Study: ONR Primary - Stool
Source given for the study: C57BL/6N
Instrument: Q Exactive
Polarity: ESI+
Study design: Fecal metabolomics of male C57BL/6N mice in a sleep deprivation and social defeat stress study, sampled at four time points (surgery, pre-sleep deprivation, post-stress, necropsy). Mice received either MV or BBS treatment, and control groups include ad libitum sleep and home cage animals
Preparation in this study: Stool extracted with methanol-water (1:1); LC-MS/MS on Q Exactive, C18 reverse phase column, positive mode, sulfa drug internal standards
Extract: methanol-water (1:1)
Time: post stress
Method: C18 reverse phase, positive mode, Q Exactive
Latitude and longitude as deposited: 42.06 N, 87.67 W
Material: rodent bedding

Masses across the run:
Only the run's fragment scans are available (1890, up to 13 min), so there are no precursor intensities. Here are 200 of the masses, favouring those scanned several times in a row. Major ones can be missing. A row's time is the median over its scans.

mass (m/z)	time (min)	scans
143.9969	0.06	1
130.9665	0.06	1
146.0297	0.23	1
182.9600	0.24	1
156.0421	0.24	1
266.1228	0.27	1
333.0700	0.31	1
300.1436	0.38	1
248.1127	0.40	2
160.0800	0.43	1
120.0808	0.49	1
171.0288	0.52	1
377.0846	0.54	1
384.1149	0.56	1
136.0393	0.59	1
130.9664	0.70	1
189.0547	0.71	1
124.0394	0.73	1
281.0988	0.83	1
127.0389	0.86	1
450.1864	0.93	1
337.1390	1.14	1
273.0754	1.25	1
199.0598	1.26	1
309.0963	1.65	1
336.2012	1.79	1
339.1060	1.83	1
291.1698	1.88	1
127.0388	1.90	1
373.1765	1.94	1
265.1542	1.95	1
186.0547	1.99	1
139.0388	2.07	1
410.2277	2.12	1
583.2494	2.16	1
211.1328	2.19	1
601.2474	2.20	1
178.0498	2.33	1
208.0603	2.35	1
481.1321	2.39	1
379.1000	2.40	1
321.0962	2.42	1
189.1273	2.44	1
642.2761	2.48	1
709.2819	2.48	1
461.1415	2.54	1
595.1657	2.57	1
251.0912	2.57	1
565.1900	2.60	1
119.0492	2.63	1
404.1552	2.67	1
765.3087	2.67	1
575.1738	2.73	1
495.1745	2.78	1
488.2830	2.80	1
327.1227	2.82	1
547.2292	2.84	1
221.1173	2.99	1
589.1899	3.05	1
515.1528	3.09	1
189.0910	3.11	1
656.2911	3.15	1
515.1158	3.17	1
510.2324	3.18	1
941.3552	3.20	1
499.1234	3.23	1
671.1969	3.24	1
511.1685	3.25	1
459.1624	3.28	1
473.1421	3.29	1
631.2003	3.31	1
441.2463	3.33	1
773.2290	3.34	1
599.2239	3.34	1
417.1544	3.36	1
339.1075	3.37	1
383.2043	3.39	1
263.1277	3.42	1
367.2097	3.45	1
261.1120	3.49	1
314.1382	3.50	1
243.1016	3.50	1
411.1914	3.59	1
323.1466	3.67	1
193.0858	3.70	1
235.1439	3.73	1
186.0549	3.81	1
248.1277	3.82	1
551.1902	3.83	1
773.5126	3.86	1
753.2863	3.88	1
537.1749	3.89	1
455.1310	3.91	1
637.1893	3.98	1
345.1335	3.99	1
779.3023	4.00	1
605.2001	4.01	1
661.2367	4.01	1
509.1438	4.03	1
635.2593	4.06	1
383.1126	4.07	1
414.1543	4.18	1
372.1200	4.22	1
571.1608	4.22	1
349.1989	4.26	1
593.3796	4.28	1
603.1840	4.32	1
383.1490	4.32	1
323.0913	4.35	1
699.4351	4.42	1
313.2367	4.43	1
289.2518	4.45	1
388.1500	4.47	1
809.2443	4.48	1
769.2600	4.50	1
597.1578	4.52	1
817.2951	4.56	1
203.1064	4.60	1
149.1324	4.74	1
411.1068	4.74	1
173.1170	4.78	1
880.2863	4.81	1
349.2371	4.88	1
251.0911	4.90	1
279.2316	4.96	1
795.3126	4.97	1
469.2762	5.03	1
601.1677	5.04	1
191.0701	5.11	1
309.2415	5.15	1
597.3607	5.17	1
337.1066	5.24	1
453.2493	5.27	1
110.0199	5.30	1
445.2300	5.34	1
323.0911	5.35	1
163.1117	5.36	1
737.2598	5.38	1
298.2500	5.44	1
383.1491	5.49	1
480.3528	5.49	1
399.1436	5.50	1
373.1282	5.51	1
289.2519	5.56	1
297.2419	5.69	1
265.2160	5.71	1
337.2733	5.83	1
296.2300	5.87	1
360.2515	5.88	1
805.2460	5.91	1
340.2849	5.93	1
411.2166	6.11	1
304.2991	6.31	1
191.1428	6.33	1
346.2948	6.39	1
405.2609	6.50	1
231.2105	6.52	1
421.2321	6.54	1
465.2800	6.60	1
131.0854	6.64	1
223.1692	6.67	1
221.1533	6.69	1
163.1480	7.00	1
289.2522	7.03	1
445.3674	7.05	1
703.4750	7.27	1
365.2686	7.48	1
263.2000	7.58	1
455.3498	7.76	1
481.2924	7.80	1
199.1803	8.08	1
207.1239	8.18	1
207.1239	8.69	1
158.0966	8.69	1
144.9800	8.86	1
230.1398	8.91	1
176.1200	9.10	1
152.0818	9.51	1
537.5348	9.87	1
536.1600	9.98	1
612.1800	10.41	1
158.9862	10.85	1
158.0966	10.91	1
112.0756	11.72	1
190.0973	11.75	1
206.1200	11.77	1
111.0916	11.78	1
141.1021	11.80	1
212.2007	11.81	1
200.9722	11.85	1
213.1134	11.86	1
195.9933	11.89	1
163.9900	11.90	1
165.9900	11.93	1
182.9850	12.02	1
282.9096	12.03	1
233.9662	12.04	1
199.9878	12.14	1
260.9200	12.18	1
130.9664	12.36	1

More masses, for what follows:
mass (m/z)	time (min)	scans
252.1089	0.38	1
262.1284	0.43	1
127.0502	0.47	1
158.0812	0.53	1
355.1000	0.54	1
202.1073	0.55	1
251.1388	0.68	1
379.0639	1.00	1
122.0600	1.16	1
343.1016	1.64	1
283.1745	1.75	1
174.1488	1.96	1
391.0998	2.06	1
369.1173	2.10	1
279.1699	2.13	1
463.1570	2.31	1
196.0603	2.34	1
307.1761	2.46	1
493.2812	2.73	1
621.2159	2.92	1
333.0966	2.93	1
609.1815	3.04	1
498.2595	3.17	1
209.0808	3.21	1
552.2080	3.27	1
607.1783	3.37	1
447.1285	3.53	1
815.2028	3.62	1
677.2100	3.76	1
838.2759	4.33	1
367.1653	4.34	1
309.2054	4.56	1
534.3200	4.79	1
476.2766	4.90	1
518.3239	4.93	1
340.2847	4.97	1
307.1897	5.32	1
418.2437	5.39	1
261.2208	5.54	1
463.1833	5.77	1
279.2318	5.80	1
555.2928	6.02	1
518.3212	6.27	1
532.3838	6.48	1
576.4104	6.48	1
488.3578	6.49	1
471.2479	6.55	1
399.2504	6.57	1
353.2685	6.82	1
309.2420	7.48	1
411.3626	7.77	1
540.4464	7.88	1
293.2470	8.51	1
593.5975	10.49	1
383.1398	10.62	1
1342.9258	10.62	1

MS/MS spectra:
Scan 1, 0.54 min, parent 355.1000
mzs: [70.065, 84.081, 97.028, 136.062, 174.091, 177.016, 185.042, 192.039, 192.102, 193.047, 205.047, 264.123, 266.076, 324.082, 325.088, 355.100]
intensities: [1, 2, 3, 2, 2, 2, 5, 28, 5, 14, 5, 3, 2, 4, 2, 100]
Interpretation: Tentatively Leonuriside A, COc1cc(O)cc(OC)c1OC1OC(CO)C(O)C(O)C1O or a related isomer (C14H20O9, [M+Na]+). Class: Organooxygen compounds.
Chance of each structure for C14H20O9 [M+Na]+: Leonuriside A, COc1cc(O)cc(OC)c1OC1OC(CO)C(O)C(O)C1O (0.32); Koaburaside, COc1cc(OC2OC(CO)C(O)C(O)C2O)cc(OC)c1O (0.16); something else (0.52)
Fragment ions: m/z 97.028 C5H5O2+; m/z 177.016 C7H6NaO4+; m/z 185.042 C6H10NaO5+; m/z 192.039 C8H9NaO4+•; m/z 193.047 C8H10NaO4+; m/z 205.047 C9H10NaO4+; m/z 324.082 C13H17NaO8+•; m/z 355.100 precursor

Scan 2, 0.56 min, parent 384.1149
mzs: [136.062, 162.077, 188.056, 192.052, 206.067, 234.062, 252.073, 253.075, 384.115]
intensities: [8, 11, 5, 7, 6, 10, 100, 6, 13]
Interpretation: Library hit: S-N6-succinyladenosine; C14H17N5O8; [M+H]+; c12ncnc(NC(CC(=O)O)C(=O)O)c1ncn2C1OC(CO)C(O)C1O. (Purine nucleosides).
Fragment ions: m/z 136.062 C5H6N5+ protonated adenine; m/z 162.077 C7H8N5+; m/z 188.056 C8H6N5O+; m/z 192.052 C7H6N5O2+; m/z 206.067 C8H8N5O2+; m/z 234.062 C9H8N5O3+; m/z 252.073 C9H10N5O4+; m/z 384.115 precursor

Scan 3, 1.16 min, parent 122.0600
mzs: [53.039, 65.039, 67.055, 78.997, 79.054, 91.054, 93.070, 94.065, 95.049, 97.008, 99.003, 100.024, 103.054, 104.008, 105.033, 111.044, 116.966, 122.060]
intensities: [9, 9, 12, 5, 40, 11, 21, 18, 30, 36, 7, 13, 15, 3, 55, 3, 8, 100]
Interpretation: Tentatively Benzamide, NC(=O)c1ccccc1 or a related isomer (C7H7NO, [M+H]+).
Chance of each structure for C7H7NO [M+H]+: Benzamide, NC(=O)c1ccccc1 (0.45); 4-azatricyclo[3.3.0.02,8]oct-6-en-3-one, O=C1NC2C=CC3C1C23 (0.07); something else (0.48)
Fragment ions: m/z 53.039 C4H5+ (C3H3NO lost); m/z 65.039 C5H5+ (C2H3NO lost); m/z 67.055 C5H7+ (C2HNO lost); m/z 79.054 C6H7+ (HNCO lost); m/z 94.065 C6H8N+ (CO lost); m/z 95.049 C6H7O+ (HCN lost); m/z 105.033 C7H5O+ (NH3 lost); m/z 122.060 precursor

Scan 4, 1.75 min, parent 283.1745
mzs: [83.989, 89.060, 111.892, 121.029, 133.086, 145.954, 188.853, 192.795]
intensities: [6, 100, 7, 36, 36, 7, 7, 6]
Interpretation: [M+H]+ of C12H26O7, probably Hexaethylene glycol, OCCOCCOCCOCCOCCOCCO. Class: Organooxygen compounds.
Chance of each structure for C12H26O7 [M+H]+: Hexaethylene glycol, OCCOCCOCCOCCOCCOCCO (0.78); something else (0.22)
Fragment ions: m/z 89.060 C4H9O2+; m/z 121.029 C7H5O2+; m/z 133.086 C6H13O3+

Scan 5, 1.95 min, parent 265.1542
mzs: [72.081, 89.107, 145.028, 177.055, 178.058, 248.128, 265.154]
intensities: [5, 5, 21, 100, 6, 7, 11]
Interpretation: C14H20N2O3, seen as [M+H]+. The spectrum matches Feruloylputrescine, COc1cc(C=CC(=O)NCCCCN)ccc1O (MSI level 2). Belongs to Cinnamic acids and derivatives.
Fragment ions: m/z 72.081 C4H10N+; m/z 89.107 C4H13N2+; m/z 145.028 C9H5O2+; m/z 177.055 C10H9O3+ feruloyl acylium; m/z 248.128 C14H18NO3+ (NH3 lost); m/z 265.154 precursor

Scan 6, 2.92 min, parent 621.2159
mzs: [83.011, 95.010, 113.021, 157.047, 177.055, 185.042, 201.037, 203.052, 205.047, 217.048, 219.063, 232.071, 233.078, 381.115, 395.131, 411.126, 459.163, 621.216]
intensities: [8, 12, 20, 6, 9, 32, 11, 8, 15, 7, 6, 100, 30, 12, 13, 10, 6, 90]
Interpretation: Tentatively COc1cc(C(O)C(COC2OC(CO)C(O)C(O)C2O)Oc2c(OC)cc(C=CCO)cc2OC)cc(OC)c1O or a related isomer (C28H38O14, [M+Na]+).
Chance of each structure for C28H38O14 [M+Na]+: COc1cc(C(O)C(COC2OC(CO)C(O)C(O)C2O)Oc2c(OC)cc(C=CCO)cc2OC)cc(OC)c1O (0.12); COc1cc(C(O)C(COC2C(O)OC(CO)C(O)C2O)Oc2c(OC)cc(C=CCO)cc2OC)cc(OC)c1O (0.04); COc1cc(C(OC2OC(CO)C(O)C(O)C2O)C(CO)Oc2c(OC)cc(C=CCO)cc2OC)cc(OC)c1O (0.04); something else (0.80)
Fragment ions: m/z 83.011 C2H4NaO2+; m/z 95.010 C3H4NaO2+; m/z 113.021 C3H6NaO3+; m/z 157.047 C5H10NaO4+; m/z 177.055 C10H9O3+; m/z 185.042 C6H10NaO5+; m/z 201.037 C6H10NaO6+; m/z 203.052 C6H12NaO6+; m/z 205.047 C9H10NaO4+; m/z 217.048 C10H10NaO4+; m/z 219.063 C10H12NaO4+; m/z 232.071 C11H13NaO4+•; m/z 233.078 C11H14NaO4+; m/z 381.115 C16H22NaO9+; m/z 395.131 C17H24NaO9+; m/z 411.126 C17H24NaO10+; m/z 459.163 C22H28NaO9+; m/z 621.216 precursor

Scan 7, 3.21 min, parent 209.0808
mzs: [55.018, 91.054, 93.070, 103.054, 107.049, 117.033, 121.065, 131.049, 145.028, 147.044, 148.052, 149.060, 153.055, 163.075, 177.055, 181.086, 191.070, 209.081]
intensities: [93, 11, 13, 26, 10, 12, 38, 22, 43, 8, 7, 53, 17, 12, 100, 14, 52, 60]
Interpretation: [M+H]+, C11H12O4, COc1cc(C=CC=O)cc(OC)c1O, Sinapaldehyde [level 2]. Compound class: Benzenoids > Phenols.
Fragment ions: m/z 55.018 C3H3O+; m/z 91.054 C7H7+ benzyl/tropylium; m/z 93.070 C7H9+; m/z 103.054 C8H7+; m/z 107.049 C7H7O+; m/z 117.033 C8H5O+ (C3H8O3 lost); m/z 121.065 C8H9O+ (C3H4O3 lost); m/z 131.049 C9H7O+ (C2H6O3 lost); m/z 145.028 C9H5O2+; m/z 147.044 C9H7O2+ coumaroyl acylium; m/z 149.060 C9H9O2+ (C2H4O2 lost); m/z 153.055 C8H9O3+ (C3H4O lost); m/z 177.055 C10H9O3+ feruloyl acylium; m/z 191.070 C11H11O3+ (H2O lost); m/z 209.081 precursor

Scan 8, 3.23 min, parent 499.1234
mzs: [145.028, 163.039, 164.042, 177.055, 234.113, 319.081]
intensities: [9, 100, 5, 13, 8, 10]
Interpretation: Tentatively Isochlorogenic acid A, O=C(C=Cc1ccc(O)c(O)c1)OC1CC(O)(C(=O)O)CC(OC(=O)C=Cc2ccc(O)c(O)c2)C1O (C25H24O12, [M+H-H2O]+). Class: Organooxygen compounds.
Chance of each structure: Isochlorogenic acid A, O=C(C=Cc1ccc(O)c(O)c1)OC1CC(O)(C(=O)O)CC(OC(=O)C=Cc2ccc(O)c(O)c2)C1O as [M+H-H2O]+ (0.64); 3,4-di-O-caffeoylquinic acid, O=C(C=Cc1ccc(O)c(O)c1)OC1CC(O)(C(=O)O)CC(O)C1OC(=O)C=Cc1ccc(O)c(O)c1 as [M+H-H2O]+ (0.06); Cynarin, O=C(C=Cc1ccc(O)c(O)c1)OC1CC(OC(=O)C=Cc2ccc(O)c(O)c2)(C(=O)O)CC(O)C1O as [M+H-H2O]+ (0.06); 3,4-Dicaffeoyl-1,5-quinolactone, O=C(C=Cc1ccc(O)c(O)c1)OC1CC2(O)CC(OC2=O)C1OC(=O)C=Cc1ccc(O)c(O)c1 as [M+H]+ (0.05); something else (0.19)
Fragment ions: m/z 145.028 C9H5O2+; m/z 163.039 C9H7O3+; m/z 177.055 C10H9O3+; m/z 319.081 C16H15O7+

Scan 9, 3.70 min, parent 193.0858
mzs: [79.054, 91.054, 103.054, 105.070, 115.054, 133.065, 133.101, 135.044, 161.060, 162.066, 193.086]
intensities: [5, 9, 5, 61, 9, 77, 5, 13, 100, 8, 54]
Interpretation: Neutral formula C11H14O4 ([M+H-H2O]+); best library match Sinapyl alcohol, SMILES COc1cc(C=CCO)cc(OC)c1O. (Benzenoids / Phenols).
Fragment ions: m/z 79.054 C6H7+; m/z 91.054 C7H7+ benzyl/tropylium; m/z 103.054 C8H7+ (C3H6O3 lost); m/z 105.070 C8H9+ (C3H4O3 lost); m/z 115.054 C9H7+ (C2H6O3 lost); m/z 133.065 C9H9O+ (C2H4O2 lost); m/z 135.044 C8H7O2+ (C3H6O lost); m/z 161.060 C10H9O2+ (CH4O lost); m/z 193.086 precursor

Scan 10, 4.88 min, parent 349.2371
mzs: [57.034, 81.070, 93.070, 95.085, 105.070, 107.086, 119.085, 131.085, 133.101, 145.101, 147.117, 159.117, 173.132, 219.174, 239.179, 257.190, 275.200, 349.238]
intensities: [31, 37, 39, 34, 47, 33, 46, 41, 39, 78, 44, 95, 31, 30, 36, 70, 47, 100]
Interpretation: Tentatively the lipid MG 18:4;O (C21H34O5, [M+H-H2O]+).
Fragment ions: m/z 57.034 C3H5O+; m/z 81.070 C6H9+; m/z 93.070 C7H9+; m/z 95.085 C7H11+; m/z 105.070 C8H9+; m/z 107.086 C8H11+; m/z 119.085 C9H11+; m/z 131.085 C10H11+; m/z 133.101 C10H13+; m/z 145.101 C11H13+; m/z 147.117 C11H15+; m/z 159.117 C12H15+; m/z 173.132 C13H17+; m/z 219.174 C15H23O+; m/z 239.179 C18H23+; m/z 257.190 C18H25O+ (C3H8O3 lost); m/z 275.200 C18H27O2+ (C3H6O2 lost); m/z 349.238 precursor

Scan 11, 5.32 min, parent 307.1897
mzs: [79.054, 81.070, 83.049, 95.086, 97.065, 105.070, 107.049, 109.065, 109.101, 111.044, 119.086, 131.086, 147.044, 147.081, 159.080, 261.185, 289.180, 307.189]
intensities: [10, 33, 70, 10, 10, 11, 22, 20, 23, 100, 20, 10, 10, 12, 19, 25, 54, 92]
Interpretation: Tentatively the lipid FA 18:5;O2 (C18H26O4, [M+H]+).
Fragment ions: m/z 79.054 C6H7+; m/z 81.070 C6H9+; m/z 83.049 C5H7O+; m/z 95.086 C7H11+; m/z 97.065 C6H9O+; m/z 105.070 C8H9+; m/z 107.049 C7H7O+; m/z 109.065 C7H9O+; m/z 109.101 C8H13+; m/z 111.044 C6H7O2+; m/z 119.086 C9H11+; m/z 131.086 C10H11+; m/z 147.044 C9H7O2+; m/z 147.081 C10H11O+; m/z 159.080 C11H11O+; m/z 261.185 C17H25O2+ (CH2O2 lost); m/z 289.180 C18H25O3+ (H2O lost); m/z 307.189 precursor

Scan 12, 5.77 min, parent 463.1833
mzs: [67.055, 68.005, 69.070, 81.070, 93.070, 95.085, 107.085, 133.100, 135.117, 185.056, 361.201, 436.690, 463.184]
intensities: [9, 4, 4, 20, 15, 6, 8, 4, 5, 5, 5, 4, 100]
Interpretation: Tentatively Diferuloyl putrescine, COc1cc(C=CC(=O)NCCCCNC(=O)C=Cc2ccc(O)c(OC)c2)ccc1O (C24H28N2O6, [M+Na]+). Class: Cinnamic acids and derivatives. Another ion of the same compound would help confirm this.
Fragment ions: m/z 67.055 C5H7+; m/z 69.070 C5H9+; m/z 81.070 C6H9+; m/z 93.070 C7H9+; m/z 95.085 C7H11+; m/z 107.085 C8H11+; m/z 133.100 C10H13+; m/z 135.117 C10H15+; m/z 185.056 C7H9N2O4+; m/z 361.201 C22H28NNaO2+•; m/z 463.184 precursor

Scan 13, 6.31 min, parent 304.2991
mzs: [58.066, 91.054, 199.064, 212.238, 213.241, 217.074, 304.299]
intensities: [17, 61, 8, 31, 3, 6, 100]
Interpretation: [M]+ of C21H38N: Benzododecinium, CCCCCCCCCCCC[N+](C)(C)Cc1ccccc1, or an isomer much like it. Class: Benzene and substituted derivatives.
Fragment ions: m/z 58.066 C3H8N+; m/z 91.054 C7H7+; m/z 212.238 C14H30N+ (C7H8 lost); m/z 304.299 precursor

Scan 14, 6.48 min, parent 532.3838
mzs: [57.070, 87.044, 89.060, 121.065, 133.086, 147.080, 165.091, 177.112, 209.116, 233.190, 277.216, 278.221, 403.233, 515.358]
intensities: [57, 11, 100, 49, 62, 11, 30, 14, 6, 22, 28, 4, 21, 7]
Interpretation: [M+NH4]+ of C28H50O8, probably CC(C)(C)CC(C)(C)c1ccc(OCCOCCOCCOCCOCCOCCOCCO)cc1. Class: Benzene and substituted derivatives.
Chance of each structure for C28H50O8 [M+NH4]+: CC(C)(C)CC(C)(C)c1ccc(OCCOCCOCCOCCOCCOCCOCCO)cc1 (0.78); something else (0.22)
Fragment ions: m/z 57.070 C4H9+; m/z 87.044 C4H7O2+; m/z 121.065 C8H9O+; m/z 147.080 C10H11O+; m/z 165.091 C10H13O2+; m/z 233.190 C16H25O+; m/z 277.216 C18H29O2+; m/z 403.233 C20H35O8+; m/z 515.358 C28H51O8+ (NH3 lost)

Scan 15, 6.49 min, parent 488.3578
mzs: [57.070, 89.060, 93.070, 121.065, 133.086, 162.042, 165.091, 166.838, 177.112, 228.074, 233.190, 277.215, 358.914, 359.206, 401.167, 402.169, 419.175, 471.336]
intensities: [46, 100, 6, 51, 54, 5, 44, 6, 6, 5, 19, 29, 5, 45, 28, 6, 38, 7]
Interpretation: [M+NH4]+ of C26H46O7, probably CC(C)(C)CC(C)(C)c1ccc(OCCOCCOCCOCCOCCOCCO)cc1. Class: Benzene and substituted derivatives.
Chance of each structure for C26H46O7 [M+NH4]+: CC(C)(C)CC(C)(C)c1ccc(OCCOCCOCCOCCOCCOCCO)cc1 (0.75); something else (0.25)
Fragment ions: m/z 57.070 C4H9+; m/z 93.070 C7H9+; m/z 121.065 C8H9O+; m/z 165.091 C10H13O2+; m/z 233.190 C16H25O+; m/z 359.206 C18H31O7+

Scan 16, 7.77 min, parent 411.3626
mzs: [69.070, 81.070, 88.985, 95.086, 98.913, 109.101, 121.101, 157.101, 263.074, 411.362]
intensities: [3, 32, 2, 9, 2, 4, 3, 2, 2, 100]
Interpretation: Tentatively Stigmasta-3,5-dien-7-one, CCC(CCC(C)C1CCC2C3C(=O)C=C4C=CCCC4(C)C3CCC12C)C(C)C (C29H46O, [M+H]+). Class: Steroids and steroid derivatives.
Chance of each structure for C29H46O [M+H]+: Stigmasta-3,5-dien-7-one, CCC(CCC(C)C1CCC2C3C(=O)C=C4C=CCCC4(C)C3CCC12C)C(C)C (0.51); Stigmasta-4,6-dien-3-one, CCC(CCC(C)C1CCC2C3C=CC4=CC(=O)CCC4(C)C3CCC12C)C(C)C (0.06); CCC(CCC(C)C1CCC2C3CC(=O)C4=CC=CCC4(C)C3CCC12C)C(C)C (0.05); something else (0.38)
Fragment ions: m/z 69.070 C5H9+; m/z 81.070 C6H9+; m/z 95.086 C7H11+; m/z 109.101 C8H13+; m/z 121.101 C9H13+; m/z 157.101 C12H13+; m/z 411.362 precursor

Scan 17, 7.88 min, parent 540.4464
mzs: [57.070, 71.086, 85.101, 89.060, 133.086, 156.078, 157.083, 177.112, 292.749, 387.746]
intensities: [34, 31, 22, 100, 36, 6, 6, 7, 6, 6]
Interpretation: Tentatively CCCCCCCCCCCCCCOCCOCCOCCOCCOCCOCCOCCO or a related isomer (C28H58O8, [M+NH4]+). Class: Organooxygen compounds.
Fragment ions: m/z 57.070 C4H9+; m/z 71.086 C5H11+; m/z 85.101 C6H13+

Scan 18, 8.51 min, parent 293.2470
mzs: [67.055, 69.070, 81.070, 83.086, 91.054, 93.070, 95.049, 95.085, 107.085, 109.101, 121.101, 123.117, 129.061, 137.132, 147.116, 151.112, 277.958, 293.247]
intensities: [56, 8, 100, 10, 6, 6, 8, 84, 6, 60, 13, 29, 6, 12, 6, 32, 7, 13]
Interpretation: Probably FA 18:3 methyl ester, C19H32O2, as [M+H]+.
Fragment ions: m/z 67.055 C5H7+; m/z 69.070 C5H9+; m/z 81.070 C6H9+; m/z 83.086 C6H11+; m/z 91.054 C7H7+; m/z 93.070 C7H9+; m/z 95.049 C6H7O+; m/z 95.085 C7H11+; m/z 107.085 C8H11+; m/z 109.101 C8H13+; m/z 121.101 C9H13+; m/z 123.117 C9H15+; m/z 137.132 C10H17+; m/z 147.116 C11H15+; m/z 151.112 C10H15O+; m/z 293.247 precursor

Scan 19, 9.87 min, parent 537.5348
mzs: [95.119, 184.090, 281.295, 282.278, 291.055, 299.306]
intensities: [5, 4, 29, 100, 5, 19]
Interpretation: [M+H]+ of C34H68N2O2; probably N-[2-(hexadecanoylamino)ethyl]hexadecanamide, CCCCCCCCCCCCCCCC(=O)NCCNC(=O)CCCCCCCCCCCCCCC or a near isomer. Class: Fatty Acyls.
Fragment ions: m/z 281.295 C18H37N2+; m/z 282.278 C18H36NO+; m/z 299.306 C18H39N2O+

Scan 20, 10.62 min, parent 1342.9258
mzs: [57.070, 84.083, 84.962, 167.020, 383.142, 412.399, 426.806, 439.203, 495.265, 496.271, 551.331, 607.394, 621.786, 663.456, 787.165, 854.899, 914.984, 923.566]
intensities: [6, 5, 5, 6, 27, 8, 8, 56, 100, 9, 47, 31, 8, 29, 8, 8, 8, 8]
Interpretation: [2M+NH4]+ of C42H63O4P, probably Tris(2,4-di-tert-butylphenyl)phosphate, CC(C)(C)c1ccc(OP(=O)(Oc2ccc(C(C)(C)C)cc2C(C)(C)C)Oc2ccc(C(C)(C)C)cc2C(C)(C)C)c(C(C)(C)C)c1. Class: Organic phosphoric acids and derivatives. Another ion of the same compound would help confirm this.
Fragment ions: m/z 57.070 C4H9+; m/z 383.142 C29H19O+; m/z 439.203 C26H32O4P+; m/z 923.566 C61H81O3P2+

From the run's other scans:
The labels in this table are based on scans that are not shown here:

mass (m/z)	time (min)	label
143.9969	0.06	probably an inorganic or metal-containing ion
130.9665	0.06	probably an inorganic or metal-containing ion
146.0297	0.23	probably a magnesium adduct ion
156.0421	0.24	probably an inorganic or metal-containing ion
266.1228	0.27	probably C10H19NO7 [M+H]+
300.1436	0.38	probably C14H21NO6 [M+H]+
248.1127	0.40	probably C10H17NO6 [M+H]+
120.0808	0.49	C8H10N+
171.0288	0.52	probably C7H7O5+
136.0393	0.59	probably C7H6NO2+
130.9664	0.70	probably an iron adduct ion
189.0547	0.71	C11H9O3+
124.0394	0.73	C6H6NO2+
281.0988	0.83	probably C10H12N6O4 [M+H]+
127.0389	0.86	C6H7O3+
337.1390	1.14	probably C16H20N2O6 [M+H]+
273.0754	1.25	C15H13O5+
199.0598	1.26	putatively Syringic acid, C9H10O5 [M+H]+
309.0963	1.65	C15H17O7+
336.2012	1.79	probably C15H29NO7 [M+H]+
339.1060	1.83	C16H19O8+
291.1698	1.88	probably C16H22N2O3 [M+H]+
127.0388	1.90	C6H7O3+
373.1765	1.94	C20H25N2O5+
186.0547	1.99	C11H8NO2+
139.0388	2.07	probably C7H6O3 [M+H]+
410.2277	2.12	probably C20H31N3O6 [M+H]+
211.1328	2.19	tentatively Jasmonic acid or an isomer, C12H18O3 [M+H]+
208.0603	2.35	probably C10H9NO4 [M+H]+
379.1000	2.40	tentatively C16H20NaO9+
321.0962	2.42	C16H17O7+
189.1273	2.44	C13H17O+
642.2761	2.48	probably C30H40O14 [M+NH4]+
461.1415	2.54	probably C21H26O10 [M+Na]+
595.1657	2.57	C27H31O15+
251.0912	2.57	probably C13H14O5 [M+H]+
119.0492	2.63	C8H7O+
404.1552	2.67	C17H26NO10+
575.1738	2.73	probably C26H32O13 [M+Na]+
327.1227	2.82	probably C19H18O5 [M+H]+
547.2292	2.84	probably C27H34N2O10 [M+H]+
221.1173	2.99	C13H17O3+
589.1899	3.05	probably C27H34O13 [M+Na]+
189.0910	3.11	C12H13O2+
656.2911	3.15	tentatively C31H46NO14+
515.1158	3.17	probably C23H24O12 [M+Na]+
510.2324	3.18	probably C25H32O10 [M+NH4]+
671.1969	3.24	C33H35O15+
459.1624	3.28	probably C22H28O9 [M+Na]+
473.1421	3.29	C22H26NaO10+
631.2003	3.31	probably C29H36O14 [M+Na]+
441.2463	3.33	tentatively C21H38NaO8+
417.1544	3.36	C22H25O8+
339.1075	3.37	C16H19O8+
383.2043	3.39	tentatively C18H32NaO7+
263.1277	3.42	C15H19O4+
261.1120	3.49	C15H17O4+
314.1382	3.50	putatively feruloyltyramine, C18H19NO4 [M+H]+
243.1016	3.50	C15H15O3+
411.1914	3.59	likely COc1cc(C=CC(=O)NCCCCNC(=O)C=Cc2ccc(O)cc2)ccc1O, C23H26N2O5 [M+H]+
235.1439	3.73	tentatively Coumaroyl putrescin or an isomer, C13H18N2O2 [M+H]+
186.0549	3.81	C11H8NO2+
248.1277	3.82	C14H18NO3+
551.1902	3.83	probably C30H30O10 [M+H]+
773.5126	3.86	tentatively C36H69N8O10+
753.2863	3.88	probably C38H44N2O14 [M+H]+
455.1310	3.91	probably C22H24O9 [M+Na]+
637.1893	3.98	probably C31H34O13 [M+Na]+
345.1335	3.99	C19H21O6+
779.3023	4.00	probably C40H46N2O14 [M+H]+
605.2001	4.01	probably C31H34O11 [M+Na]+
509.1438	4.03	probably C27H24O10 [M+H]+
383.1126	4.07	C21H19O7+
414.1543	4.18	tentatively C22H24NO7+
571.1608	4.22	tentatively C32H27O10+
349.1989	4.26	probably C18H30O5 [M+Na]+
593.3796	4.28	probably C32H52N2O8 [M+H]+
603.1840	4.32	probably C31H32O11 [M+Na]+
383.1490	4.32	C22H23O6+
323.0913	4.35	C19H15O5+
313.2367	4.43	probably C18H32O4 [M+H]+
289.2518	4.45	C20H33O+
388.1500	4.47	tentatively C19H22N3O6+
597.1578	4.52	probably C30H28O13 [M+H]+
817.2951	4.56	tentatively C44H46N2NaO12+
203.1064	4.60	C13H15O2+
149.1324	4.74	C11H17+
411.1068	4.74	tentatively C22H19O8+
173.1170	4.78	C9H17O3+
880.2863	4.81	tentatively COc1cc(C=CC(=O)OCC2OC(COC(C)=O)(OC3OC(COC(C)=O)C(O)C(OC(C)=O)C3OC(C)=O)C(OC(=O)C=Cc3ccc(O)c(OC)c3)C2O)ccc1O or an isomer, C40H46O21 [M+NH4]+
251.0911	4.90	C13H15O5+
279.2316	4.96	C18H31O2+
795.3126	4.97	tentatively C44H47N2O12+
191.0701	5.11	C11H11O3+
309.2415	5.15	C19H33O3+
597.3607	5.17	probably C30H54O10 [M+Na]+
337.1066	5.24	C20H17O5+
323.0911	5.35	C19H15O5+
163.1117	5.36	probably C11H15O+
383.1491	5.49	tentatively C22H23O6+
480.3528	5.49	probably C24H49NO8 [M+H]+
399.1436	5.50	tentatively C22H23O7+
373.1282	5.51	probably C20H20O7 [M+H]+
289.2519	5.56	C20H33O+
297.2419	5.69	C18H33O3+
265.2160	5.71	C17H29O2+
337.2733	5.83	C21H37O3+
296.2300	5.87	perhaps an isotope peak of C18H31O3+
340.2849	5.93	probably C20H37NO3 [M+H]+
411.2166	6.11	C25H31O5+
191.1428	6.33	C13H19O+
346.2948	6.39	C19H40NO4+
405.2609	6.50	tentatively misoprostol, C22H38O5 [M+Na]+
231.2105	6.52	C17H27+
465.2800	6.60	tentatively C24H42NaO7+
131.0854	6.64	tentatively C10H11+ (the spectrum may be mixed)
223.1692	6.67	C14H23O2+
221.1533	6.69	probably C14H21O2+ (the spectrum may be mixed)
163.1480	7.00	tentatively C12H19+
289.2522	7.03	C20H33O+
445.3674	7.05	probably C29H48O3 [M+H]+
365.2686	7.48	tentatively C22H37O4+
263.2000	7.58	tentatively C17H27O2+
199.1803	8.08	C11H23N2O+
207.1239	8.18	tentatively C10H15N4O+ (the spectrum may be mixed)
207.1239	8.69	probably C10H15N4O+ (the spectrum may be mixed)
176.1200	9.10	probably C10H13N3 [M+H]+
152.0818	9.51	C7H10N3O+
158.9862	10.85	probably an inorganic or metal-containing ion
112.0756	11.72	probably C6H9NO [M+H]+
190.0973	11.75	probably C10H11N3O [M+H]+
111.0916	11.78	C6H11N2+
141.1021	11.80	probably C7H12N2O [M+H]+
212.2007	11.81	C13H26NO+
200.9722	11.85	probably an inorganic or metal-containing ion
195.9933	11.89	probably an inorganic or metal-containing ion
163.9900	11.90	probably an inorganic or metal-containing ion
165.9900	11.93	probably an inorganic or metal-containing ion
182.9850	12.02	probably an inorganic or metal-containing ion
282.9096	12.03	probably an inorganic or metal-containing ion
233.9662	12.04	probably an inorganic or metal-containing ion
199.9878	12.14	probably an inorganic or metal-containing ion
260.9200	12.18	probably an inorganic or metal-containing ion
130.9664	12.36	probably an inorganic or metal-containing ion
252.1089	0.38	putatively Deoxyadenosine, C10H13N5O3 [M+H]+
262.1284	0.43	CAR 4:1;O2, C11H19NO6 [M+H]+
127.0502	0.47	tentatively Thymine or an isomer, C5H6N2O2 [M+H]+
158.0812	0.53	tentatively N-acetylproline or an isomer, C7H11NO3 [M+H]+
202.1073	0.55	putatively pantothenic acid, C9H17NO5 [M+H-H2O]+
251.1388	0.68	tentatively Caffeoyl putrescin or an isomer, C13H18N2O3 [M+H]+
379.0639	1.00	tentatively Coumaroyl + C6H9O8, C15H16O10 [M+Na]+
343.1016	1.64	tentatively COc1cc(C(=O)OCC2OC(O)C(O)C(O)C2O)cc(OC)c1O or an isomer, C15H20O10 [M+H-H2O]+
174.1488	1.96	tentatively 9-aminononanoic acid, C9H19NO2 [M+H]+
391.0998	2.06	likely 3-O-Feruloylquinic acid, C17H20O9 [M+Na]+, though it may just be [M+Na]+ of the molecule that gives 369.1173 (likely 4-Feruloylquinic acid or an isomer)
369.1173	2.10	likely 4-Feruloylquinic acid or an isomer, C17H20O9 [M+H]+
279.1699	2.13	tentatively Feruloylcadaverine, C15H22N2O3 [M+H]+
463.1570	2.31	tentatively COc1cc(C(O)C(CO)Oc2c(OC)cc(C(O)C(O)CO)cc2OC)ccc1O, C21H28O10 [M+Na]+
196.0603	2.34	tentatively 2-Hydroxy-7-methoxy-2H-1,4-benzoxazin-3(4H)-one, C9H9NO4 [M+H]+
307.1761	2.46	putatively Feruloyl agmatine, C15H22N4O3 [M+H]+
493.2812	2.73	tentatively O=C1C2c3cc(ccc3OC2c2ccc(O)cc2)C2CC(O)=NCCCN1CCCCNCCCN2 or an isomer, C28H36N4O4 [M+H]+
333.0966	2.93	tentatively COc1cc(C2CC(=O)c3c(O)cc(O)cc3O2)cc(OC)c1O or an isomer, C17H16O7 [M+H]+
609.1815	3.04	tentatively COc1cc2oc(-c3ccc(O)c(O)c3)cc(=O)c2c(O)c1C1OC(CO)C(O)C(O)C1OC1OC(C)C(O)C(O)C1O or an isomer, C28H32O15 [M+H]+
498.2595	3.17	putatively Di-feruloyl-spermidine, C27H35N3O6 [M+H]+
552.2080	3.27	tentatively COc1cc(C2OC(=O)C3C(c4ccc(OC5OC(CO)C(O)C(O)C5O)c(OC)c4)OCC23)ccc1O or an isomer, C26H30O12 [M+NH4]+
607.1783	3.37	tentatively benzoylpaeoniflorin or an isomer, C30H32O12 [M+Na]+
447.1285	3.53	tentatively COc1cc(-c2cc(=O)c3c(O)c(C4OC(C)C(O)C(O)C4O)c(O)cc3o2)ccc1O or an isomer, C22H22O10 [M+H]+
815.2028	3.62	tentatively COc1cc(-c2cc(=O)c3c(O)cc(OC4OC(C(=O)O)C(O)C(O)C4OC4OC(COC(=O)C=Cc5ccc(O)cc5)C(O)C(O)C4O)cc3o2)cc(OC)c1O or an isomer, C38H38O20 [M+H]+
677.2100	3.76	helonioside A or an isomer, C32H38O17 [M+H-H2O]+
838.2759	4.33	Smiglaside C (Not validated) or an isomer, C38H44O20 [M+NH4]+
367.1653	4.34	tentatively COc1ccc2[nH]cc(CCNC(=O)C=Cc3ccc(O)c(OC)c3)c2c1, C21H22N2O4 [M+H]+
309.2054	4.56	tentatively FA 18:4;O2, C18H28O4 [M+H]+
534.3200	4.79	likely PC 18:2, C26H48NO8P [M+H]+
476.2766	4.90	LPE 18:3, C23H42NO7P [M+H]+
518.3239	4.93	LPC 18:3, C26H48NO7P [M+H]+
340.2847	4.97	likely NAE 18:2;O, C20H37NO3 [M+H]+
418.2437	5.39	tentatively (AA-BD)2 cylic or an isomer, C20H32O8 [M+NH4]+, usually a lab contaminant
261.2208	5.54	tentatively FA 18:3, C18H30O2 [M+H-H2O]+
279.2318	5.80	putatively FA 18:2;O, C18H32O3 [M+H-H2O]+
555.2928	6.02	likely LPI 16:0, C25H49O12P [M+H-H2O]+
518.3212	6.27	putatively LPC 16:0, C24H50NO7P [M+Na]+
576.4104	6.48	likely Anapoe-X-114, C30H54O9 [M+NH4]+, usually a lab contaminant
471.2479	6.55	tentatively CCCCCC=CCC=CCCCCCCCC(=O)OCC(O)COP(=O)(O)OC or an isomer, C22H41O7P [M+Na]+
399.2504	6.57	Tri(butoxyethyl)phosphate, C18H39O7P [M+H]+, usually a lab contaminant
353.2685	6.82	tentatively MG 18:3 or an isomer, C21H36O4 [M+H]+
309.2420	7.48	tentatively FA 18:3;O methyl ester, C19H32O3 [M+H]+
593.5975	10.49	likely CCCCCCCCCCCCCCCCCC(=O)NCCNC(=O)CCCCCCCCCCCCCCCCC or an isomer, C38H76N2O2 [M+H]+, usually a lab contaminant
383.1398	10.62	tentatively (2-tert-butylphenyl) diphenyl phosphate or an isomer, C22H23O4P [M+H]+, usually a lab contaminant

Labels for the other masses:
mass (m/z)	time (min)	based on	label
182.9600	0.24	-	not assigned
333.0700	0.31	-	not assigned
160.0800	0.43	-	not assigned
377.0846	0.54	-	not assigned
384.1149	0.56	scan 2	putatively S-N6-succinyladenosine, C14H17N5O8 [M+H]+
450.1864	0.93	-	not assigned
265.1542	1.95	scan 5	putatively Feruloylputrescine, C14H20N2O3 [M+H]+
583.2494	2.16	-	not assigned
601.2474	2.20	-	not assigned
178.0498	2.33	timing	probably [M+H-H2O]+ of the molecule that gives 196.0603 (C9H9NO4)
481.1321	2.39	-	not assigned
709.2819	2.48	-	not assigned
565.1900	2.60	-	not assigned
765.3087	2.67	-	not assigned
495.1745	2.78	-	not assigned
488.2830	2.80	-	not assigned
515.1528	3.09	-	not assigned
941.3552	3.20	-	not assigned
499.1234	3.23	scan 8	tentatively Isochlorogenic acid A, C25H24O12 [M+H-H2O]+
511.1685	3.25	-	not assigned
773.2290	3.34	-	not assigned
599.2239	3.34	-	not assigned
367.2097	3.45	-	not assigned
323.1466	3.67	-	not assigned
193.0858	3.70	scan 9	putatively Sinapyl alcohol, C11H14O4 [M+H-H2O]+
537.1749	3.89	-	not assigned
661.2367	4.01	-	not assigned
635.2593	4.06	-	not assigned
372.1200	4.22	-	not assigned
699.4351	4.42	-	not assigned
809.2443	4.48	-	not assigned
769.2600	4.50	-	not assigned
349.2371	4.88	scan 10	tentatively MG 18:4;O, C21H34O5 [M+H-H2O]+
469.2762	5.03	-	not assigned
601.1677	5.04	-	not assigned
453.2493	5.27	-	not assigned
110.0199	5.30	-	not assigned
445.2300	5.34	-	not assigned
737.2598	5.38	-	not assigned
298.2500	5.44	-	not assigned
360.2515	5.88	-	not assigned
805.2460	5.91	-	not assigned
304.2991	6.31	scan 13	Benzododecinium or an isomer, C21H38N [M]+, usually a lab contaminant
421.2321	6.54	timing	probably [M+Na]+ of the molecule that gives 399.2504 (Tri(butoxyethyl)phosphate), usually a lab contaminant
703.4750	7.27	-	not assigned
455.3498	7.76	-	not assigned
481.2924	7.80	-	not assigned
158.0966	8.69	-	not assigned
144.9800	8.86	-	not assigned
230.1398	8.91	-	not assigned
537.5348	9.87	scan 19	likely N-[2-(hexadecanoylamino)ethyl]hexadecanamide or an isomer, C34H68N2O2 [M+H]+, usually a lab contaminant
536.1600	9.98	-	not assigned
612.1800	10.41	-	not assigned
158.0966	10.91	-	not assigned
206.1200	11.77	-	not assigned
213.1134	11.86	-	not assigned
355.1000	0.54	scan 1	tentatively Leonuriside A or an isomer, C14H20O9 [M+Na]+
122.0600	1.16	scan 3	tentatively Benzamide or an isomer, C7H7NO [M+H]+
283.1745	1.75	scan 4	likely Hexaethylene glycol, C12H26O7 [M+H]+, usually a lab contaminant
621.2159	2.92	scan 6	tentatively COc1cc(C(O)C(COC2OC(CO)C(O)C(O)C2O)Oc2c(OC)cc(C=CCO)cc2OC)cc(OC)c1O or an isomer, C28H38O14 [M+Na]+
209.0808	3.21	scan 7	putatively Sinapaldehyde, C11H12O4 [M+H]+
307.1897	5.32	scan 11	tentatively FA 18:5;O2, C18H26O4 [M+H]+
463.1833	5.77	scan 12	tentatively Diferuloyl putrescine, C24H28N2O6 [M+Na]+
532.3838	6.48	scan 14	likely CC(C)(C)CC(C)(C)c1ccc(OCCOCCOCCOCCOCCOCCOCCO)cc1, C28H50O8 [M+NH4]+, usually a lab contaminant
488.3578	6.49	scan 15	likely CC(C)(C)CC(C)(C)c1ccc(OCCOCCOCCOCCOCCOCCO)cc1, C26H46O7 [M+NH4]+, usually a lab contaminant
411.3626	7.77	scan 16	tentatively Stigmasta-3,5-dien-7-one, C29H46O [M+H]+
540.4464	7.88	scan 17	tentatively CCCCCCCCCCCCCCOCCOCCOCCOCCOCCOCCOCCO or an isomer, C28H58O8 [M+NH4]+, usually a lab contaminant
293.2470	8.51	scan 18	likely FA 18:3 methyl ester, C19H32O2 [M+H]+
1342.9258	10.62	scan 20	likely Tris(2,4-di-tert-butylphenyl)phosphate, C42H63O4P [2M+NH4]+, usually a lab contaminant

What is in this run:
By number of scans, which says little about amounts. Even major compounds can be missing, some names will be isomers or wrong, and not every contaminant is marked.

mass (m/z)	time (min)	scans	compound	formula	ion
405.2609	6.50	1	tentatively misoprostol	C22H38O5	[M+Na]+
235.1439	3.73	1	tentatively Coumaroyl putrescin or an isomer	C13H18N2O2	[M+H]+
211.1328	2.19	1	tentatively Jasmonic acid or an isomer	C12H18O3	[M+H]+
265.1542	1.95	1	putatively Feruloylputrescine	C14H20N2O3	[M+H]+
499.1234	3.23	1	tentatively Isochlorogenic acid A	C25H24O12	[M+H-H2O]+
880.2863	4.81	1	tentatively COc1cc(C=CC(=O)OCC2OC(COC(C)=O)(OC3OC(COC(C)=O)C(O)C(OC(C)=O)C3OC(C)=O)C(OC(=O)C=Cc3ccc(O)c(OC)c3)C2O)ccc1O or an isomer	C40H46O21	[M+NH4]+
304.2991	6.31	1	Benzododecinium or an isomer, usually a lab contaminant	C21H38N	[M]+
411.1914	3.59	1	likely COc1cc(C=CC(=O)NCCCCNC(=O)C=Cc2ccc(O)cc2)ccc1O	C23H26N2O5	[M+H]+
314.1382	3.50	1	putatively feruloyltyramine	C18H19NO4	[M+H]+
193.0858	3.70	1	putatively Sinapyl alcohol	C11H14O4	[M+H-H2O]+
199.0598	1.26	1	putatively Syringic acid	C9H10O5	[M+H]+
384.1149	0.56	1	putatively S-N6-succinyladenosine	C14H17N5O8	[M+H]+
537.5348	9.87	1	likely N-[2-(hexadecanoylamino)ethyl]hexadecanamide or an isomer, usually a lab contaminant	C34H68N2O2	[M+H]+
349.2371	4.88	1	tentatively MG 18:4;O	C21H34O5	[M+H-H2O]+
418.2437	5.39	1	tentatively (AA-BD)2 cylic or an isomer, usually a lab contaminant	C20H32O8	[M+NH4]+
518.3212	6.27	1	putatively LPC 16:0	C24H50NO7P	[M+Na]+
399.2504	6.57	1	Tri(butoxyethyl)phosphate, usually a lab contaminant	C18H39O7P	[M+H]+
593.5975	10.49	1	likely CCCCCCCCCCCCCCCCCC(=O)NCCNC(=O)CCCCCCCCCCCCCCCCC or an isomer, usually a lab contaminant	C38H76N2O2	[M+H]+
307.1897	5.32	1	tentatively FA 18:5;O2	C18H26O4	[M+H]+
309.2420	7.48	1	tentatively FA 18:3;O methyl ester	C19H32O3	[M+H]+
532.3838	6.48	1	likely CC(C)(C)CC(C)(C)c1ccc(OCCOCCOCCOCCOCCOCCOCCO)cc1, usually a lab contaminant	C28H50O8	[M+NH4]+
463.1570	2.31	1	tentatively COc1cc(C(O)C(CO)Oc2c(OC)cc(C(O)C(O)CO)cc2OC)ccc1O	C21H28O10	[M+Na]+
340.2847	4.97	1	likely NAE 18:2;O	C20H37NO3	[M+H]+
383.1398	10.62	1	tentatively (2-tert-butylphenyl) diphenyl phosphate or an isomer, usually a lab contaminant	C22H23O4P	[M+H]+
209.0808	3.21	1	putatively Sinapaldehyde	C11H12O4	[M+H]+
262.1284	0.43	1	CAR 4:1;O2	C11H19NO6	[M+H]+
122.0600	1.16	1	tentatively Benzamide or an isomer	C7H7NO	[M+H]+
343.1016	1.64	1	tentatively COc1cc(C(=O)OCC2OC(O)C(O)C(O)C2O)cc(OC)c1O or an isomer	C15H20O10	[M+H-H2O]+
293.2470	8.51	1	likely FA 18:3 methyl ester	C19H32O2	[M+H]+
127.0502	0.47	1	tentatively Thymine or an isomer	C5H6N2O2	[M+H]+
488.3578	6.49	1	likely CC(C)(C)CC(C)(C)c1ccc(OCCOCCOCCOCCOCCOCCO)cc1, usually a lab contaminant	C26H46O7	[M+NH4]+
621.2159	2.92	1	tentatively COc1cc(C(O)C(COC2OC(CO)C(O)C(O)C2O)Oc2c(OC)cc(C=CCO)cc2OC)cc(OC)c1O or an isomer	C28H38O14	[M+Na]+
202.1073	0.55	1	putatively pantothenic acid	C9H17NO5	[M+H-H2O]+
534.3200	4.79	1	likely PC 18:2	C26H48NO8P	[M+H]+
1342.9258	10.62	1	likely Tris(2,4-di-tert-butylphenyl)phosphate, usually a lab contaminant	C42H63O4P	[2M+NH4]+
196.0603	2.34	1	tentatively 2-Hydroxy-7-methoxy-2H-1,4-benzoxazin-3(4H)-one	C9H9NO4	[M+H]+
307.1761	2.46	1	putatively Feruloyl agmatine	C15H22N4O3	[M+H]+
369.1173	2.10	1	likely 4-Feruloylquinic acid or an isomer	C17H20O9	[M+H]+
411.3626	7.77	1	tentatively Stigmasta-3,5-dien-7-one	C29H46O	[M+H]+
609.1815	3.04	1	tentatively COc1cc2oc(-c3ccc(O)c(O)c3)cc(=O)c2c(O)c1C1OC(CO)C(O)C(O)C1OC1OC(C)C(O)C(O)C1O or an isomer	C28H32O15	[M+H]+
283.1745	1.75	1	likely Hexaethylene glycol, usually a lab contaminant	C12H26O7	[M+H]+
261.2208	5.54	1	tentatively FA 18:3	C18H30O2	[M+H-H2O]+
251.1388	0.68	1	tentatively Caffeoyl putrescin or an isomer	C13H18N2O3	[M+H]+
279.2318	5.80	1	putatively FA 18:2;O	C18H32O3	[M+H-H2O]+
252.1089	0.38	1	putatively Deoxyadenosine	C10H13N5O3	[M+H]+
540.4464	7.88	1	tentatively CCCCCCCCCCCCCCOCCOCCOCCOCCOCCOCCOCCO or an isomer, usually a lab contaminant	C28H58O8	[M+NH4]+
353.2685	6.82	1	tentatively MG 18:3 or an isomer	C21H36O4	[M+H]+
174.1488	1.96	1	tentatively 9-aminononanoic acid	C9H19NO2	[M+H]+
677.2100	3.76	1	helonioside A or an isomer	C32H38O17	[M+H-H2O]+
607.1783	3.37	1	tentatively benzoylpaeoniflorin or an isomer	C30H32O12	[M+Na]+
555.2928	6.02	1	likely LPI 16:0	C25H49O12P	[M+H-H2O]+
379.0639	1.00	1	tentatively Coumaroyl + C6H9O8	C15H16O10	[M+Na]+
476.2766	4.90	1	LPE 18:3	C23H42NO7P	[M+H]+
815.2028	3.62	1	tentatively COc1cc(-c2cc(=O)c3c(O)cc(OC4OC(C(=O)O)C(O)C(O)C4OC4OC(COC(=O)C=Cc5ccc(O)cc5)C(O)C(O)C4O)cc3o2)cc(OC)c1O or an isomer	C38H38O20	[M+H]+
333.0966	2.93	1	tentatively COc1cc(C2CC(=O)c3c(O)cc(O)cc3O2)cc(OC)c1O or an isomer	C17H16O7	[M+H]+
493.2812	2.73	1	tentatively O=C1C2c3cc(ccc3OC2c2ccc(O)cc2)C2CC(O)=NCCCN1CCCCNCCCN2 or an isomer	C28H36N4O4	[M+H]+
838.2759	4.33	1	Smiglaside C (Not validated) or an isomer	C38H44O20	[M+NH4]+
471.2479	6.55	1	tentatively CCCCCC=CCC=CCCCCCCCC(=O)OCC(O)COP(=O)(O)OC or an isomer	C22H41O7P	[M+Na]+
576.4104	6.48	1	likely Anapoe-X-114, usually a lab contaminant	C30H54O9	[M+NH4]+
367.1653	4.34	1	tentatively COc1ccc2[nH]cc(CCNC(=O)C=Cc3ccc(O)c(OC)c3)c2c1	C21H22N2O4	[M+H]+
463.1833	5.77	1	tentatively Diferuloyl putrescine	C24H28N2O6	[M+Na]+
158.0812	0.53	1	tentatively N-acetylproline or an isomer	C7H11NO3	[M+H]+
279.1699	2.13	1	tentatively Feruloylcadaverine	C15H22N2O3	[M+H]+
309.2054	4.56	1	tentatively FA 18:4;O2	C18H28O4	[M+H]+
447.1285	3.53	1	tentatively COc1cc(-c2cc(=O)c3c(O)c(C4OC(C)C(O)C(O)C4O)c(O)cc3o2)ccc1O or an isomer	C22H22O10	[M+H]+
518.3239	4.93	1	LPC 18:3	C26H48NO7P	[M+H]+
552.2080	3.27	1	tentatively COc1cc(C2OC(=O)C3C(c4ccc(OC5OC(CO)C(O)C(O)C5O)c(OC)c4)OCC23)ccc1O or an isomer	C26H30O12	[M+NH4]+
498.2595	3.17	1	putatively Di-feruloyl-spermidine	C27H35N3O6	[M+H]+
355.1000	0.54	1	tentatively Leonuriside A or an isomer	C14H20O9	[M+Na]+